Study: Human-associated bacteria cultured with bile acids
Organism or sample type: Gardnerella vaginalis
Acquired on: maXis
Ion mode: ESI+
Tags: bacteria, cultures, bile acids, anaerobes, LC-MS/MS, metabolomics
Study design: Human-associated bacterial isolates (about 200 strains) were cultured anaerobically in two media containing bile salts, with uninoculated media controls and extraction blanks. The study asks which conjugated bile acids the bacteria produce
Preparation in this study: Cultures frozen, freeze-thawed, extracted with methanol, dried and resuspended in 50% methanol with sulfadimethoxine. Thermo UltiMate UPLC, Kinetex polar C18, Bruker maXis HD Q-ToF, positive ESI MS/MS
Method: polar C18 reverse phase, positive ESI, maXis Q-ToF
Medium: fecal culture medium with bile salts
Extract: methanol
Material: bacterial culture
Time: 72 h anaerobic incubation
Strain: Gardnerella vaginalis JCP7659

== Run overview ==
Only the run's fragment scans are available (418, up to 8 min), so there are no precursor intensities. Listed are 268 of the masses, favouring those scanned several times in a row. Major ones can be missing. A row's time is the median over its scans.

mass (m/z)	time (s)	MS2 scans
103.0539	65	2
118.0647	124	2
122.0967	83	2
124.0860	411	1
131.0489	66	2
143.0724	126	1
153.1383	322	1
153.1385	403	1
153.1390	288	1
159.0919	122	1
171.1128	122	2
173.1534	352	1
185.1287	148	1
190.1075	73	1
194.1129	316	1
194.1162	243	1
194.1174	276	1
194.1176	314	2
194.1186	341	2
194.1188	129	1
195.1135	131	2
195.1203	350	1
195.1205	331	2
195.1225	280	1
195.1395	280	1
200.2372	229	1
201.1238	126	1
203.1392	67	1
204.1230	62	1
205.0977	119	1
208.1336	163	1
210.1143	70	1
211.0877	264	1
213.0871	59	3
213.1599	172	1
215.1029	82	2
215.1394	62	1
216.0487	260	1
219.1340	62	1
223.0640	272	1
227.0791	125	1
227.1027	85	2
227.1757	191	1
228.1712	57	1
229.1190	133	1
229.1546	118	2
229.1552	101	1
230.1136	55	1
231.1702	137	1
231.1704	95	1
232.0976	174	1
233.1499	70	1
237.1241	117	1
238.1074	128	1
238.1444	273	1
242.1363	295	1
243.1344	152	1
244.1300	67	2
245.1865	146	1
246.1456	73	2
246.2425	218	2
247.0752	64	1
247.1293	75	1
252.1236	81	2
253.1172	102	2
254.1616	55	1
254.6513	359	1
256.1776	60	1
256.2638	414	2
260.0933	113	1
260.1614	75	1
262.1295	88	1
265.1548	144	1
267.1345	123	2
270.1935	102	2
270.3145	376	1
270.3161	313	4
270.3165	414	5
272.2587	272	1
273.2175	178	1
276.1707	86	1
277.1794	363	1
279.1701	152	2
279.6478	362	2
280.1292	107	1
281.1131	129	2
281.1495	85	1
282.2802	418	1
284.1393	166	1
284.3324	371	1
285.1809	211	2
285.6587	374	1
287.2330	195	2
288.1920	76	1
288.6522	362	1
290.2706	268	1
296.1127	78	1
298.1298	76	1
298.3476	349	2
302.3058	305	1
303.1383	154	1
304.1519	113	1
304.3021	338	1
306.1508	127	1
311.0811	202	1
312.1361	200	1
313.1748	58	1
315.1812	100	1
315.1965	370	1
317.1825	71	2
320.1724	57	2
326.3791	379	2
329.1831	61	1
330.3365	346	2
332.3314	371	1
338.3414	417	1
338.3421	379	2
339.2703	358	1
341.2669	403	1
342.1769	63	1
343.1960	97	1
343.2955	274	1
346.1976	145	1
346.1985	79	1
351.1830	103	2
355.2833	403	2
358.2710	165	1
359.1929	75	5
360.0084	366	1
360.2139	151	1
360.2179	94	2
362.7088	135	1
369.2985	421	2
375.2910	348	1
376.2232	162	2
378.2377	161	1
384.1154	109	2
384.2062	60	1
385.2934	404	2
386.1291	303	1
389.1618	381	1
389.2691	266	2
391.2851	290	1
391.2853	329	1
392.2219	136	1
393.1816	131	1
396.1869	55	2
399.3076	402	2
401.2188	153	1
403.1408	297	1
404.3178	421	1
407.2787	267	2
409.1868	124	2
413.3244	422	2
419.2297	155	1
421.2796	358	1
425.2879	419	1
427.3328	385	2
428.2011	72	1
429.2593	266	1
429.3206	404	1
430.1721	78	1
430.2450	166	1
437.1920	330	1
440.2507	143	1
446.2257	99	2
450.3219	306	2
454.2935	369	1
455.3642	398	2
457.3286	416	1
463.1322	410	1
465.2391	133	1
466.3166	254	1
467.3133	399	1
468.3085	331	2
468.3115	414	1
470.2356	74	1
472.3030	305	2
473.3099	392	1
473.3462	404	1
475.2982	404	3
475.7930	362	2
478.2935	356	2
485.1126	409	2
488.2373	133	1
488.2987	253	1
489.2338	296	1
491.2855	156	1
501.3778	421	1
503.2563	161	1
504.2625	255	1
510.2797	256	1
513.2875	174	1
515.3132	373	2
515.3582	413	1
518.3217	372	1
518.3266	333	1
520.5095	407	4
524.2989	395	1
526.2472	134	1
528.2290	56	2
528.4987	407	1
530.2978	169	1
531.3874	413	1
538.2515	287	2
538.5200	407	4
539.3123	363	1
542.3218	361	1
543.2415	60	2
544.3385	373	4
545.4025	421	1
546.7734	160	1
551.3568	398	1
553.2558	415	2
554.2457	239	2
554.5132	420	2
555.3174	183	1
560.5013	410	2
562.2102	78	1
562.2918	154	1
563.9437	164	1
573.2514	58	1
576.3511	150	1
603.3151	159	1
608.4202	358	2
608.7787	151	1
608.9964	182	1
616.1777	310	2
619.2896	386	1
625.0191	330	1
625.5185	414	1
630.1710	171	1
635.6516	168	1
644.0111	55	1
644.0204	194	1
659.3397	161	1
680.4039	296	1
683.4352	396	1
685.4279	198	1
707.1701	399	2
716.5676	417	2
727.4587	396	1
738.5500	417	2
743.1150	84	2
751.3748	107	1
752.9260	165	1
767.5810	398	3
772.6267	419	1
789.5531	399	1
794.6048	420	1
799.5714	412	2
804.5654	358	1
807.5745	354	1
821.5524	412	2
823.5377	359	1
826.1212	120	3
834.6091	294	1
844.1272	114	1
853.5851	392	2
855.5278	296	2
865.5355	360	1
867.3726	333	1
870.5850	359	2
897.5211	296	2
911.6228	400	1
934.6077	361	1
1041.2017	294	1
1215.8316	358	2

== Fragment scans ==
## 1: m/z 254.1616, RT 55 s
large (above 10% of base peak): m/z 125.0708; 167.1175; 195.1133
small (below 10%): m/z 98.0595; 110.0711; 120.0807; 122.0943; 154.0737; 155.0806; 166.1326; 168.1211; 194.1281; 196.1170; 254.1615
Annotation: [M+H]+ of C11H19N5O2; a weak lead is Verpacamide A, NC(N)=NCCCC1NC(=O)C2CCCN2C1=O or something close to it. (p = 0.58). Class: Carboxylic acids and derivatives.
Peak assignments: 98.0595 C5H8NO+; 125.0708 C6H9N2O+; 167.1175 C9H15N2O+; 194.1281 C10H16N3O+; 195.1133 C10H15N2O2+; 254.1615 C11H20N5O2+ precursor

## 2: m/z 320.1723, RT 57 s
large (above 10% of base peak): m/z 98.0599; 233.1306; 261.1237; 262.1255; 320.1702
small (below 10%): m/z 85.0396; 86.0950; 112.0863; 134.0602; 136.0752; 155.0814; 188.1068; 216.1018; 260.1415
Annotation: [M+H]+ of C15H21N5O3; a weak lead is N=C(N)NCCCC1NC(=O)C(Cc2ccc(O)cc2)NC1=O or something close to it. (p = 0.64).
Peak assignments: 85.0396 C3H5N2O+; 98.0599 C5H8NO+; 112.0863 C5H10N3+; 134.0602 C8H8NO+; 136.0752 C8H10NO+; 155.0814 C7H11N2O2+; 188.1068 C12H14NO+; 216.1018 C13H14NO2+; 261.1237 C14H17N2O3+; 320.1702 C15H22N5O3+ precursor

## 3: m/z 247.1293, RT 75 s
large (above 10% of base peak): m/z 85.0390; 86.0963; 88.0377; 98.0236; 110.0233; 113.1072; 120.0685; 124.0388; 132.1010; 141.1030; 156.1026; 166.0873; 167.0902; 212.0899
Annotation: [M+H]+ of C10H18N2O5; a weak lead is aspartylleucine, CC(C)CC(NC(=O)C(N)CC(=O)O)C(=O)O or something close to it. (p = 0.54). Class: Carboxylic acids and derivatives.
Peak assignments: 85.0390 C3H5N2O+; 86.0963 C5H12N+; 98.0236 C4H4NO2+; 110.0233 C5H4NO2+; 113.1072 C6H13N2+; 120.0685 C7H8N2+•; 124.0388 C6H6NO2+; 132.1010 C6H14NO2+; 141.1030 C7H13N2O+; 156.1026 C8H14NO2+

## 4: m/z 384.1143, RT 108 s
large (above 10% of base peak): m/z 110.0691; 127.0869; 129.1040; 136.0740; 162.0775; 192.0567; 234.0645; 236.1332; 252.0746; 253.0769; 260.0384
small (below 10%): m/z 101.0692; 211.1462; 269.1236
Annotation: Tentatively S-N6-succinyladenosine, O=C(O)CC(Nc1ncnc2c1ncn2C1OC(CO)C(O)C1O)C(=O)O (C14H17N5O8, [M+H]+). (p = 0.63). Class: Purine nucleosides.
Peak assignments: 127.0869 C6H11N2O+; 162.0775 C7H8N5+; 234.0645 C11H10N2O4+•; 252.0746 C11H12N2O5+•; 260.0384 C7H8N4O7+•; 269.1236 C11H17N4O4+
Ranked candidates for C14H17N5O8 [M+H]+: S-N6-succinyladenosine, O=C(O)CC(Nc1ncnc2c1ncn2C1OC(CO)C(O)C1O)C(=O)O (0.63); O=C(O)CN(CC(=O)O)c1ncnc2c1ncn2C1OC(CO)C(O)C1O (0.04); not listed (0.33)

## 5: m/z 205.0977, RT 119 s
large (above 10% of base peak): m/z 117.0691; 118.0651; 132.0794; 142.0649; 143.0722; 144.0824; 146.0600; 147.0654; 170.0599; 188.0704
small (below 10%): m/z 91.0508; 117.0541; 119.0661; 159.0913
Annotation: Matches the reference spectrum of Tryptophan. Formula C11H12N2O2, ion [M+H]+, structure NC(Cc1c[nH]c2ccccc12)C(=O)O. Belongs to Indoles and derivatives.
Peak assignments: 91.0508 C2H7N2O2+; 117.0691 C9H9+; 118.0651 C8H8N+; 142.0649 C10H8N+; 143.0722 C10H9N+•; 146.0600 C9H8NO+; 159.0913 C10H11N2+ tryptophan immonium; 170.0599 C11H8NO+; 188.0704 C11H10NO2+

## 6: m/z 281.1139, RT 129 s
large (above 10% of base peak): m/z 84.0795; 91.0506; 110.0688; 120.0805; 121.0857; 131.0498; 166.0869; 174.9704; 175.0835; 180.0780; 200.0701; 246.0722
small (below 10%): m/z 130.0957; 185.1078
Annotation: [M+H]+ of C13H16N2O5; a weak lead is Asp-Phe, NC(CC(=O)O)C(=O)NC(Cc1ccccc1)C(=O)O or something close to it. (p = 0.56). Class: Carboxylic acids and derivatives.
Peak assignments: 91.0506 C2H7N2O2+; 120.0805 C8H10N+; 131.0498 C9H7O+; 166.0869 C9H12NO2+; 180.0780 C10H12O3+•; 185.1078 C12H13N2+; 200.0701 C12H10NO2+
Ranked candidates for C13H16N2O5 [M+H]+: Asp-Phe, NC(CC(=O)O)C(=O)NC(Cc1ccccc1)C(=O)O (0.36); H-phe-asp-oh, NC(Cc1ccccc1)C(=O)NC(CC(=O)O)C(=O)O (0.10); not listed (0.54)

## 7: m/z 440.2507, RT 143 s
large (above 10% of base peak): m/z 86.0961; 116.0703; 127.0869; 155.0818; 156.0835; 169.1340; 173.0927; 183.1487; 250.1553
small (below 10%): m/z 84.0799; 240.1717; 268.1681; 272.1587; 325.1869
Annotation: [M+H]+ of C20H33N5O6; a weak lead is CC(C)CC(NC(=O)C1CCCN1C(=O)CN)C(=O)NCC(=O)N1CCCC1C(=O)O or something close to it. (p = 0.51). Class: Polypeptides.
Peak assignments: 84.0799 C5H10N+; 86.0961 C5H12N+; 116.0703 C5H10NO2+; 127.0869 C6H11N2O+; 155.0818 C7H11N2O2+; 169.1340 C9H17N2O+; 173.0927 C7H13N2O3+; 183.1487 C10H19N2O+; 250.1553 C13H20N3O2+; 268.1681 C18H22NO+; 325.1869 C15H25N4O4+
Ranked candidates for C20H33N5O6 [M+H]+: CC(C)CC(NC(=O)C1CCCN1C(=O)CN)C(=O)NCC(=O)N1CCCC1C(=O)O (0.39); CCC(C)C(NC(=O)C1CCCN1C(=O)CN)C(=O)NCC(=O)N1CCCC1C(=O)O (0.15); not listed (0.46)

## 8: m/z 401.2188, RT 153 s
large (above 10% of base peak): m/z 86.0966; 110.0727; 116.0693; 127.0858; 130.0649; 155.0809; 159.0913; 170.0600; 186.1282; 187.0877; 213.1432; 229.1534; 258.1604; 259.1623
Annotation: [M+H]+ of C21H28N4O4; a weak lead is CC(C)C(NC(=O)C(N)Cc1c[nH]c2ccccc12)C(=O)N1CCCC1C(=O)O or something close to it. (p = 0.70). Class: Carboxylic acids and derivatives.
Peak assignments: 86.0966 C5H12N+; 127.0858 C6H11N2O+; 130.0649 C9H8N+; 155.0809 C7H11N2O2+; 159.0913 C10H11N2+; 170.0600 C11H8NO+; 186.1282 C13H16N+; 187.0877 C11H11N2O+; 229.1534 C11H21N2O3+; 258.1604 C15H20N3O+

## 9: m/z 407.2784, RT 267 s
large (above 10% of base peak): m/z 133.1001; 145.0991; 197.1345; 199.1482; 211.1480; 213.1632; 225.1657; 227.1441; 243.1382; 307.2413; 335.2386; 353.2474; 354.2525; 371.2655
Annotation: [M+H]+ of C24H38O5, probably 3-alpha-7-beta-12-keto, CC(CCC(=O)O)C1CCC2C3C(O)CC4CC(O)CCC4(C)C3CC(=O)C12C.

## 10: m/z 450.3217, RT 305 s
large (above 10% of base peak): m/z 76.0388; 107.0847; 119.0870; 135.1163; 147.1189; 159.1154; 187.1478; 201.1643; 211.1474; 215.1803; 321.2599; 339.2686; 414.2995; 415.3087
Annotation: [M+H]+ of C26H43NO5, probably Glycoursodeoxycholic acid, CC(CCC(=O)NCC(=O)O)C1CCC2C3C(O)CC4CC(O)CCC4(C)C3CCC12C. (p = 0.80). Class: Steroids and steroid derivatives.
Peak assignments: 76.0388 C2H6NO2+; 107.0847 C8H11+; 135.1163 C10H15+; 187.1478 C14H19+; 201.1643 C15H21+; 211.1474 C16H19+; 215.1803 C16H23+; 339.2686 C24H35O+; 414.2995 C26H40NO3+; 415.3087 C26H41NO3+•
Ranked candidates for C26H43NO5 [M+H]+: Glycoursodeoxycholic acid, CC(CCC(=O)NCC(=O)O)C1CCC2C3C(O)CC4CC(O)CCC4(C)C3CCC12C (0.80); glycodeoxycholic acid, CC(CCC(=O)NCC(=O)O)C1CCC2C3CCC4CC(O)CCC4(C)C3CC(O)C12C (0.03); not listed (0.17)

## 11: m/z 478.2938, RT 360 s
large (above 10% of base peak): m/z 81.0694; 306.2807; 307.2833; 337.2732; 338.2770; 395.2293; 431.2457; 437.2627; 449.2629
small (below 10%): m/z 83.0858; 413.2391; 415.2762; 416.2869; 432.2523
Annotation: Lipid: LPE 18:2 (C23H44NO7P, [M+H]+).
Peak assignments: 81.0694 C6H9+; 83.0858 C6H11+; 306.2807 C20H36NO+; 337.2732 C21H37O3+; 432.2523 C21H39NO6P+

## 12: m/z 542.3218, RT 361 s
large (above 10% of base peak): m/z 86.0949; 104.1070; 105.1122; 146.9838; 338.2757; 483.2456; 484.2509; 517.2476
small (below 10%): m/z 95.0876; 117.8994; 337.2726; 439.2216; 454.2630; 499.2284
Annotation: Tentatively the lipid LPC 18:2 (C26H50NO7P, [M+Na]+). (p = 0.58).
Peak assignments: 104.1070 C5H14NO+; 146.9838 C4H4O4P+; 439.2216 C21H37NaO6P+; 483.2456 C23H41NaO7P+

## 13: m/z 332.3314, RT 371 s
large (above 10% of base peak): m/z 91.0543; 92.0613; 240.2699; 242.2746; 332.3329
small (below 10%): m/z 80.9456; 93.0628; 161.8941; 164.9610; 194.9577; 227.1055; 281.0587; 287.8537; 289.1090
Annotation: [M]+ of C23H42N; a weak lead is Benzyl-dimethyl-tetradecylammonium, CCCCCCCCCCCCCC[N+](C)(C)Cc1ccccc1 or something close to it. (p = 0.56). Class: Benzene and substituted derivatives.
Peak assignments: 91.0543 C7H7+; 92.0613 C7H8+•; 240.2699 C16H34N+; 332.3329 C23H42N+ precursor

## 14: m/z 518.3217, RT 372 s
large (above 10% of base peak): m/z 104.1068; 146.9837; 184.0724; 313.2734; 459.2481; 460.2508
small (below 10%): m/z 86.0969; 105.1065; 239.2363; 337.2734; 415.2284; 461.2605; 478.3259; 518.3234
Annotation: Level 3: C24H50NO7P | [M+Na]+ | LPC 16:0 or isomer. (lysophosphatidylcholine).
Peak assignments: 86.0969 C5H12N+; 104.1068 C5H14NO+; 146.9837 C4H4O4P+; 313.2734 C19H37O3+; 459.2481 C21H41NaO7P+; 518.3234 C24H50NNaO7P+ precursor

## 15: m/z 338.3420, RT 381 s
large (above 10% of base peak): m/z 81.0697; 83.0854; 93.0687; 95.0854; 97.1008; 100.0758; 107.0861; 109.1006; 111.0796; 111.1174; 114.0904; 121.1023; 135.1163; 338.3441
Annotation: Tentatively the lipid FA 22:1 amide (C22H43NO, [M+H]+). (p = 0.54).
Peak assignments: 81.0697 C6H9+; 83.0854 C6H11+; 95.0854 C7H11+; 97.1008 C7H13+; 100.0758 C5H10NO+; 107.0861 C8H11+; 109.1006 C8H13+; 111.0796 C7H11O+; 111.1174 C8H15+; 114.0904 C6H12NO+; 135.1163 C10H15+; 338.3441 C22H44NO+ precursor

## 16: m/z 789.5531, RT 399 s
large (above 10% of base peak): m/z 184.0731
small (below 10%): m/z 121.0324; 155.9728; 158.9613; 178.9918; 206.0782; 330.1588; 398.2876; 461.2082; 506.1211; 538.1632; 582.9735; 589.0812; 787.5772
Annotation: Tentatively the lipid SM 40:8;O3 (C45H77N2O7P, [M+H]+). (p = 0.58).
Peak assignments: 184.0731 C5H15NO4P+; 461.2082 C25H34O6P+

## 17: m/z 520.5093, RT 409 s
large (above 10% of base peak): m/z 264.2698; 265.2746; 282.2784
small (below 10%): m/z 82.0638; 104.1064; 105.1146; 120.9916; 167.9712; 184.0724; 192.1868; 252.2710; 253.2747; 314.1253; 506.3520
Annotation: Level 3: Cer 18:1;O2/16:0 | C34H67NO3 | [M+H-H2O]+.
Peak assignments: 264.2698 C18H34N+; 282.2784 C18H36NO+

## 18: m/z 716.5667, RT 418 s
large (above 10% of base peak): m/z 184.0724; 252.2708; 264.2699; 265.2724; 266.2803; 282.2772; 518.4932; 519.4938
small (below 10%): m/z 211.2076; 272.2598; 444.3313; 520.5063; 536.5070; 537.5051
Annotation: [M+H]+ of C40H77NO9. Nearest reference: HexCer 34:1;O3; the fit is partial. Sum composition; the individual chains are not resolved. (hexosylceramide).
Peak assignments: 264.2699 C18H34N+; 272.2598 C16H34NO2+; 520.5063 C34H66NO2+

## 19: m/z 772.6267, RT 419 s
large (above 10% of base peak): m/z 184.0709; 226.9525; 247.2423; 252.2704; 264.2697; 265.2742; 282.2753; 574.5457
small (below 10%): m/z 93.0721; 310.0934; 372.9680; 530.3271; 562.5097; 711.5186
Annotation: Tentatively the lipid HexCer 38:1;O3 (C44H85NO9, [M+H]+). (p = 0.56).
Peak assignments: 247.2423 C18H31+; 264.2697 C18H34N+; 574.5457 C42H70+•

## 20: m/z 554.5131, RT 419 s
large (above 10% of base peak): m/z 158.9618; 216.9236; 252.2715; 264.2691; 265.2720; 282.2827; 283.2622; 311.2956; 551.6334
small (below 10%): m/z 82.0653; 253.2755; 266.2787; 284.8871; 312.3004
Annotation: Likely the lipid Cer 34:1;O3 (C34H67NO4, [M+H]+). (p = 0.74).
Peak assignments: 82.0653 C5H8N+; 264.2691 C18H34N+; 283.2622 C18H35O2+; 311.2956 C20H39O2+

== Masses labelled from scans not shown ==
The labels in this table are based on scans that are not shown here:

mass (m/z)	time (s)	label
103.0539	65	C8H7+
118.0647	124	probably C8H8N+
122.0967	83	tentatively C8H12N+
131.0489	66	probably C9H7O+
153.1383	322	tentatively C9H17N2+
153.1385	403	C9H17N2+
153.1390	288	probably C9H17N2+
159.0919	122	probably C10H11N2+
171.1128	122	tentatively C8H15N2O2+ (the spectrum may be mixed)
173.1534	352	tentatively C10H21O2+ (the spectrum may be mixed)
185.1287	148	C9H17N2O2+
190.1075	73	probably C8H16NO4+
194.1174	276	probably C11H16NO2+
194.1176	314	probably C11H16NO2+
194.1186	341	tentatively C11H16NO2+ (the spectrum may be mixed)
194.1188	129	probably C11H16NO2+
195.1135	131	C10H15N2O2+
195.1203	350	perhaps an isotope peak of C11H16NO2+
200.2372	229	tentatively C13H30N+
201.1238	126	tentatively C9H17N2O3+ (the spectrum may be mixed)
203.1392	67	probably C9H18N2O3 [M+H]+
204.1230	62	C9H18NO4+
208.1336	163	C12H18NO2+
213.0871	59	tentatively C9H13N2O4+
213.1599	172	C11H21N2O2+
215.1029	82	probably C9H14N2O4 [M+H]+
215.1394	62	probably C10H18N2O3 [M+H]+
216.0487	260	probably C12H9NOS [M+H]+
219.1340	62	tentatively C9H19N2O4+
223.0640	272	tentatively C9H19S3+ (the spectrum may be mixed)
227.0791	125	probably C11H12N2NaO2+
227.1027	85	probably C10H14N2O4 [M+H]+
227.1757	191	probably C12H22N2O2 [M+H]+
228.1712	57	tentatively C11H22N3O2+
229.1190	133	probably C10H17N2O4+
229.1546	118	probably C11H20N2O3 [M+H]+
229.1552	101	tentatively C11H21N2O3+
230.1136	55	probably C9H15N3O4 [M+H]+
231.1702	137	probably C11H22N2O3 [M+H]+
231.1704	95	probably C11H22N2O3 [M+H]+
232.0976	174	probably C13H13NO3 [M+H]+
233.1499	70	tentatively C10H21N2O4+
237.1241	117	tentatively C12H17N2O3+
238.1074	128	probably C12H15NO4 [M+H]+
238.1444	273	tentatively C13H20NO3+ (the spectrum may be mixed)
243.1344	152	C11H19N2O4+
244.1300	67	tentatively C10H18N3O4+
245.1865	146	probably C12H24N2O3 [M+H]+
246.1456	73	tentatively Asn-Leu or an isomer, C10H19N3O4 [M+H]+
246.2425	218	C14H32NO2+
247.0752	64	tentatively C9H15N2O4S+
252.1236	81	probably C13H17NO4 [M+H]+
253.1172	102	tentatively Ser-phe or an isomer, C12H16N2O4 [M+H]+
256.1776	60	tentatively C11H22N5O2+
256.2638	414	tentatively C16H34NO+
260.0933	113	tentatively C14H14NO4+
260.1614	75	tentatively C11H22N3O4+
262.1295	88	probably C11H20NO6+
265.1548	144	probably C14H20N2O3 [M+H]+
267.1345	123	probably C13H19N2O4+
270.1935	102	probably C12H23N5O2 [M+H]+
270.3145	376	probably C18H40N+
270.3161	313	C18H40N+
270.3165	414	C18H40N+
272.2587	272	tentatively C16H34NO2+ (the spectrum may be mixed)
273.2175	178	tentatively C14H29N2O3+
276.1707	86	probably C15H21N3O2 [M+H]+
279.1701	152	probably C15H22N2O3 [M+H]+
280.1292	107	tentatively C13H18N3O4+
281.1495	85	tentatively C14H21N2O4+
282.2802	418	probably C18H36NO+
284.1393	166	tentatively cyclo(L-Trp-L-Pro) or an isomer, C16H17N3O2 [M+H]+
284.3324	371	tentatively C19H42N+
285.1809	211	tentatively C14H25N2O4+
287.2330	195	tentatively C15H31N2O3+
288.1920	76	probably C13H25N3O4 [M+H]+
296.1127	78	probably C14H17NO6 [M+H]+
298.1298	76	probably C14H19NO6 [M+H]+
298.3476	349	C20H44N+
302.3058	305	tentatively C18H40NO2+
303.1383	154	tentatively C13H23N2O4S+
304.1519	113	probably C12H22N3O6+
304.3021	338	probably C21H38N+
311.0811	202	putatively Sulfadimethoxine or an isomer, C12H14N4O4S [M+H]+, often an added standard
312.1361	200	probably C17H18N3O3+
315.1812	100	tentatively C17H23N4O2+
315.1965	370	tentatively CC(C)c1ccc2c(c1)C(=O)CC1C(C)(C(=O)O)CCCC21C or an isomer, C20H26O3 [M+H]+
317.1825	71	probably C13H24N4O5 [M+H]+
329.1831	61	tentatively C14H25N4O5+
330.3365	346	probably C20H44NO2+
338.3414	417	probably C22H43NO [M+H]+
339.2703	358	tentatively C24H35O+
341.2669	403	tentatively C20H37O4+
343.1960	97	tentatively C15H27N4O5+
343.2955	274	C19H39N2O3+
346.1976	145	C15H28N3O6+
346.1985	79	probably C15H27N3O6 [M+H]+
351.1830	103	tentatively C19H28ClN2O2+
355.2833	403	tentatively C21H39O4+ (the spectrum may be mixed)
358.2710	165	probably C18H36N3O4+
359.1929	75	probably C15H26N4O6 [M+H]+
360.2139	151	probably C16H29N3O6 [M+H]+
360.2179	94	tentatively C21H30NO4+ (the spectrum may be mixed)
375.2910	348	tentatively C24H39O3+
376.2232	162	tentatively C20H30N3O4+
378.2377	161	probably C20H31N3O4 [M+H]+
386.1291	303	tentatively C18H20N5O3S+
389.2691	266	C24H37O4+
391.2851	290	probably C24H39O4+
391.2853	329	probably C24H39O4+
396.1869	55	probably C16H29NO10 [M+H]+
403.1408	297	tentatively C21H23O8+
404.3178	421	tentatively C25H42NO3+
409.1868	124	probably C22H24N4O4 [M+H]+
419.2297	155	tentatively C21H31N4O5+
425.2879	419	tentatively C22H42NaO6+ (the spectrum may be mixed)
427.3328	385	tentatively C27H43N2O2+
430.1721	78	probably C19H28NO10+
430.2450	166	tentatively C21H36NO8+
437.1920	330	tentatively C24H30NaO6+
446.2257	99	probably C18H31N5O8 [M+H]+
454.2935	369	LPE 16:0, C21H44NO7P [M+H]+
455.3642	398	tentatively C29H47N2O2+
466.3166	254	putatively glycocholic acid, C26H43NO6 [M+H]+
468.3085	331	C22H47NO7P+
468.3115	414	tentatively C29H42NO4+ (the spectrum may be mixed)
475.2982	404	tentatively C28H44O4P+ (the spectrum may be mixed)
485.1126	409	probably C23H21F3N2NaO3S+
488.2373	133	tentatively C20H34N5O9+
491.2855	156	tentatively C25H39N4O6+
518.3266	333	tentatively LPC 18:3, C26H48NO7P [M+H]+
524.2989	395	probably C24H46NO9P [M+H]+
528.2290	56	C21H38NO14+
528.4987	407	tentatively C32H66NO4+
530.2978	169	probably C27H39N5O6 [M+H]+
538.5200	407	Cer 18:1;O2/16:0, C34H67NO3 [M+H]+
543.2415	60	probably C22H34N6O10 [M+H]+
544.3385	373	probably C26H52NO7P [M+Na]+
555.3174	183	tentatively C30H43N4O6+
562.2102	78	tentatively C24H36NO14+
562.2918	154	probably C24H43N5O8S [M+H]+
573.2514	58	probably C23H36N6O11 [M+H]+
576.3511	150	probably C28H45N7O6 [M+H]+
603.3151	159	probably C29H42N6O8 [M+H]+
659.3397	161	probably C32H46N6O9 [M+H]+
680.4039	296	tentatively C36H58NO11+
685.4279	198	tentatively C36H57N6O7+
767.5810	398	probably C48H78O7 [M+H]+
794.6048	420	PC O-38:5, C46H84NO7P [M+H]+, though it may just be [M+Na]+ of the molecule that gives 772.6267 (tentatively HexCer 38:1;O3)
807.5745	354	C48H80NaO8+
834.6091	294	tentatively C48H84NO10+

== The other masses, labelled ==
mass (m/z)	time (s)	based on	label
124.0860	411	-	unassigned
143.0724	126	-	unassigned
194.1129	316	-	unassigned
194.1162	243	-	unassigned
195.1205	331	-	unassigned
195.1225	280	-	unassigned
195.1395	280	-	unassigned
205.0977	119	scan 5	putatively Tryptophan, C11H12N2O2 [M+H]+
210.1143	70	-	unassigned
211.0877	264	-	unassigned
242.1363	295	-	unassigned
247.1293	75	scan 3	tentatively aspartylleucine or an isomer, C10H18N2O5 [M+H]+
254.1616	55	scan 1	tentatively Verpacamide A or an isomer, C11H19N5O2 [M+H]+
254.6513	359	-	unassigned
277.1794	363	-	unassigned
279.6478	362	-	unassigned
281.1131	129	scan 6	tentatively Asp-Phe or an isomer, C13H16N2O5 [M+H]+
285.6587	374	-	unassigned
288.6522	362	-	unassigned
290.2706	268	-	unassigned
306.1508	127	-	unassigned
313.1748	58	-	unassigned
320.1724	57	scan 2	tentatively N=C(N)NCCCC1NC(=O)C(Cc2ccc(O)cc2)NC1=O or an isomer, C15H21N5O3 [M+H]+
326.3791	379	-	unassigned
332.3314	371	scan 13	tentatively Benzyl-dimethyl-tetradecylammonium or an isomer, C23H42N [M]+, usually a lab contaminant
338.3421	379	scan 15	tentatively FA 22:1 amide, C22H43NO [M+H]+, usually a lab contaminant
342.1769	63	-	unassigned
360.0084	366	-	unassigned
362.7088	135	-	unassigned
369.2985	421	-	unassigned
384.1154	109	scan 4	tentatively S-N6-succinyladenosine, C14H17N5O8 [M+H]+
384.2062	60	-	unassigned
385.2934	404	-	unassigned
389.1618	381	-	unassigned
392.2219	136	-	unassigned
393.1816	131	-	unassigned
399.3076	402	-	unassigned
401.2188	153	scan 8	tentatively CC(C)C(NC(=O)C(N)Cc1c[nH]c2ccccc12)C(=O)N1CCCC1C(=O)O or an isomer, C21H28N4O4 [M+H]+
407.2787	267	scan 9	likely 3-alpha-7-beta-12-keto, C24H38O5 [M+H]+
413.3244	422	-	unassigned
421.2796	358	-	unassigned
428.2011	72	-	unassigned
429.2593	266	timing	probably [M+Na]+ of the molecule that gives 407.2787 (likely 3-alpha-7-beta-12-keto)
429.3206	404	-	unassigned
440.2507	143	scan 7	tentatively CC(C)CC(NC(=O)C1CCCN1C(=O)CN)C(=O)NCC(=O)N1CCCC1C(=O)O or an isomer, C20H33N5O6 [M+H]+
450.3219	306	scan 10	likely Glycoursodeoxycholic acid, C26H43NO5 [M+H]+
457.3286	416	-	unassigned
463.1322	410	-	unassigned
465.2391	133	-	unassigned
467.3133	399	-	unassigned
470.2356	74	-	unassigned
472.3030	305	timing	probably [M+Na]+ of the molecule that gives 450.3219 (likely Glycoursodeoxycholic acid)
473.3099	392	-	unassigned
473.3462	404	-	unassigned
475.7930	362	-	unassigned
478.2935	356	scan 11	LPE 18:2, C23H44NO7P [M+H]+
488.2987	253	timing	probably [M+Na]+ of the molecule that gives 466.3166 (putatively glycocholic acid)
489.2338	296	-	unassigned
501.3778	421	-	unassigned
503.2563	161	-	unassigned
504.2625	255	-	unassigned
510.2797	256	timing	probably [M+2Na-H]+ of the molecule that gives 466.3166 (putatively glycocholic acid)
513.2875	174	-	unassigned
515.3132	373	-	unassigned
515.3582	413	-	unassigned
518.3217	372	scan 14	tentatively LPC 16:0 or an isomer, C24H50NO7P [M+Na]+
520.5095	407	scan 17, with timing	probably [M+H-H2O]+ of the molecule that gives 538.5200 (Cer 18:1;O2/16:0)
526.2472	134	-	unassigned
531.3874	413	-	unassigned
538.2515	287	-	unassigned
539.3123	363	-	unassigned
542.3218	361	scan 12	tentatively LPC 18:2, C26H50NO7P [M+Na]+
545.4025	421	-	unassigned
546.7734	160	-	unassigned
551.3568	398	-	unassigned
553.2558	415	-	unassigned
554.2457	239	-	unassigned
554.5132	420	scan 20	likely Cer 34:1;O3, C34H67NO4 [M+H]+
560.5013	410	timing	probably [M+Na]+ of the molecule that gives 538.5200 (Cer 18:1;O2/16:0)
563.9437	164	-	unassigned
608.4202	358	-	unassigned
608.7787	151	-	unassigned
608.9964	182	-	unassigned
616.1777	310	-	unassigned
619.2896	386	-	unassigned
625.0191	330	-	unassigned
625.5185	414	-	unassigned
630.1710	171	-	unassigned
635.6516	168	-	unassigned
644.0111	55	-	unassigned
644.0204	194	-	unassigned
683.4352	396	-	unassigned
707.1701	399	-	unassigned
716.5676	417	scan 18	tentatively HexCer 34:1;O3 or an isomer, C40H77NO9 [M+H]+
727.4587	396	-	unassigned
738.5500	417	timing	probably [M+Na]+ of the molecule that gives 716.5676 (tentatively HexCer 34:1;O3 or an isomer)
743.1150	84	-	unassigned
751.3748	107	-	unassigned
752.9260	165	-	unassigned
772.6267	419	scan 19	tentatively HexCer 38:1;O3, C44H85NO9 [M+H]+
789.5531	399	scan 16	tentatively SM 40:8;O3, C45H77N2O7P [M+H]+
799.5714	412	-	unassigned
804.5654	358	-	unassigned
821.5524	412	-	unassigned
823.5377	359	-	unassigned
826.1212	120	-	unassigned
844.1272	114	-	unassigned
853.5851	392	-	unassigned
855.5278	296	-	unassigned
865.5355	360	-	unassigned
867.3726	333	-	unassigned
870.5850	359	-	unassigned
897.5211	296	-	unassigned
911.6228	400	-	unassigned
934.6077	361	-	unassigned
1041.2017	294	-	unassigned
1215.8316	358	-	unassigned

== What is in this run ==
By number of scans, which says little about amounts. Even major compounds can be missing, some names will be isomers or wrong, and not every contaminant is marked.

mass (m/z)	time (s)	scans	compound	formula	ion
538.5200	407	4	Cer 18:1;O2/16:0	C34H67NO3	[M+H]+
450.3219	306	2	likely Glycoursodeoxycholic acid	C26H43NO5	[M+H]+
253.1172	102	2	tentatively Ser-phe or an isomer	C12H16N2O4	[M+H]+
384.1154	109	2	tentatively S-N6-succinyladenosine	C14H17N5O8	[M+H]+
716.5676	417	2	tentatively HexCer 34:1;O3 or an isomer	C40H77NO9	[M+H]+
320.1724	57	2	tentatively N=C(N)NCCCC1NC(=O)C(Cc2ccc(O)cc2)NC1=O or an isomer	C15H21N5O3	[M+H]+
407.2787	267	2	likely 3-alpha-7-beta-12-keto	C24H38O5	[M+H]+
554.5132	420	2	likely Cer 34:1;O3	C34H67NO4	[M+H]+
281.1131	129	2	tentatively Asp-Phe or an isomer	C13H16N2O5	[M+H]+
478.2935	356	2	LPE 18:2	C23H44NO7P	[M+H]+
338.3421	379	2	tentatively FA 22:1 amide, usually a lab contaminant	C22H43NO	[M+H]+
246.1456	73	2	tentatively Asn-Leu or an isomer	C10H19N3O4	[M+H]+
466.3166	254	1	putatively glycocholic acid	C26H43NO6	[M+H]+
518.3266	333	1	tentatively LPC 18:3	C26H48NO7P	[M+H]+
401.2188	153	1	tentatively CC(C)C(NC(=O)C(N)Cc1c[nH]c2ccccc12)C(=O)N1CCCC1C(=O)O or an isomer	C21H28N4O4	[M+H]+
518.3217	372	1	tentatively LPC 16:0 or an isomer	C24H50NO7P	[M+Na]+
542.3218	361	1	tentatively LPC 18:2	C26H50NO7P	[M+Na]+
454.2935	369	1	LPE 16:0	C21H44NO7P	[M+H]+
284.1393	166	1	tentatively cyclo(L-Trp-L-Pro) or an isomer	C16H17N3O2	[M+H]+
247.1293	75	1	tentatively aspartylleucine or an isomer	C10H18N2O5	[M+H]+
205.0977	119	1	putatively Tryptophan	C11H12N2O2	[M+H]+
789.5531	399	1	tentatively SM 40:8;O3	C45H77N2O7P	[M+H]+
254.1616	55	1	tentatively Verpacamide A or an isomer	C11H19N5O2	[M+H]+
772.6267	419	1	tentatively HexCer 38:1;O3	C44H85NO9	[M+H]+
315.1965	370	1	tentatively CC(C)c1ccc2c(c1)C(=O)CC1C(C)(C(=O)O)CCCC21C or an isomer	C20H26O3	[M+H]+
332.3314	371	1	tentatively Benzyl-dimethyl-tetradecylammonium or an isomer, usually a lab contaminant	C23H42N	[M]+
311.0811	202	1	putatively Sulfadimethoxine or an isomer, often an added standard	C12H14N4O4S	[M+H]+
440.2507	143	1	tentatively CC(C)CC(NC(=O)C1CCCN1C(=O)CN)C(=O)NCC(=O)N1CCCC1C(=O)O or an isomer	C20H33N5O6	[M+H]+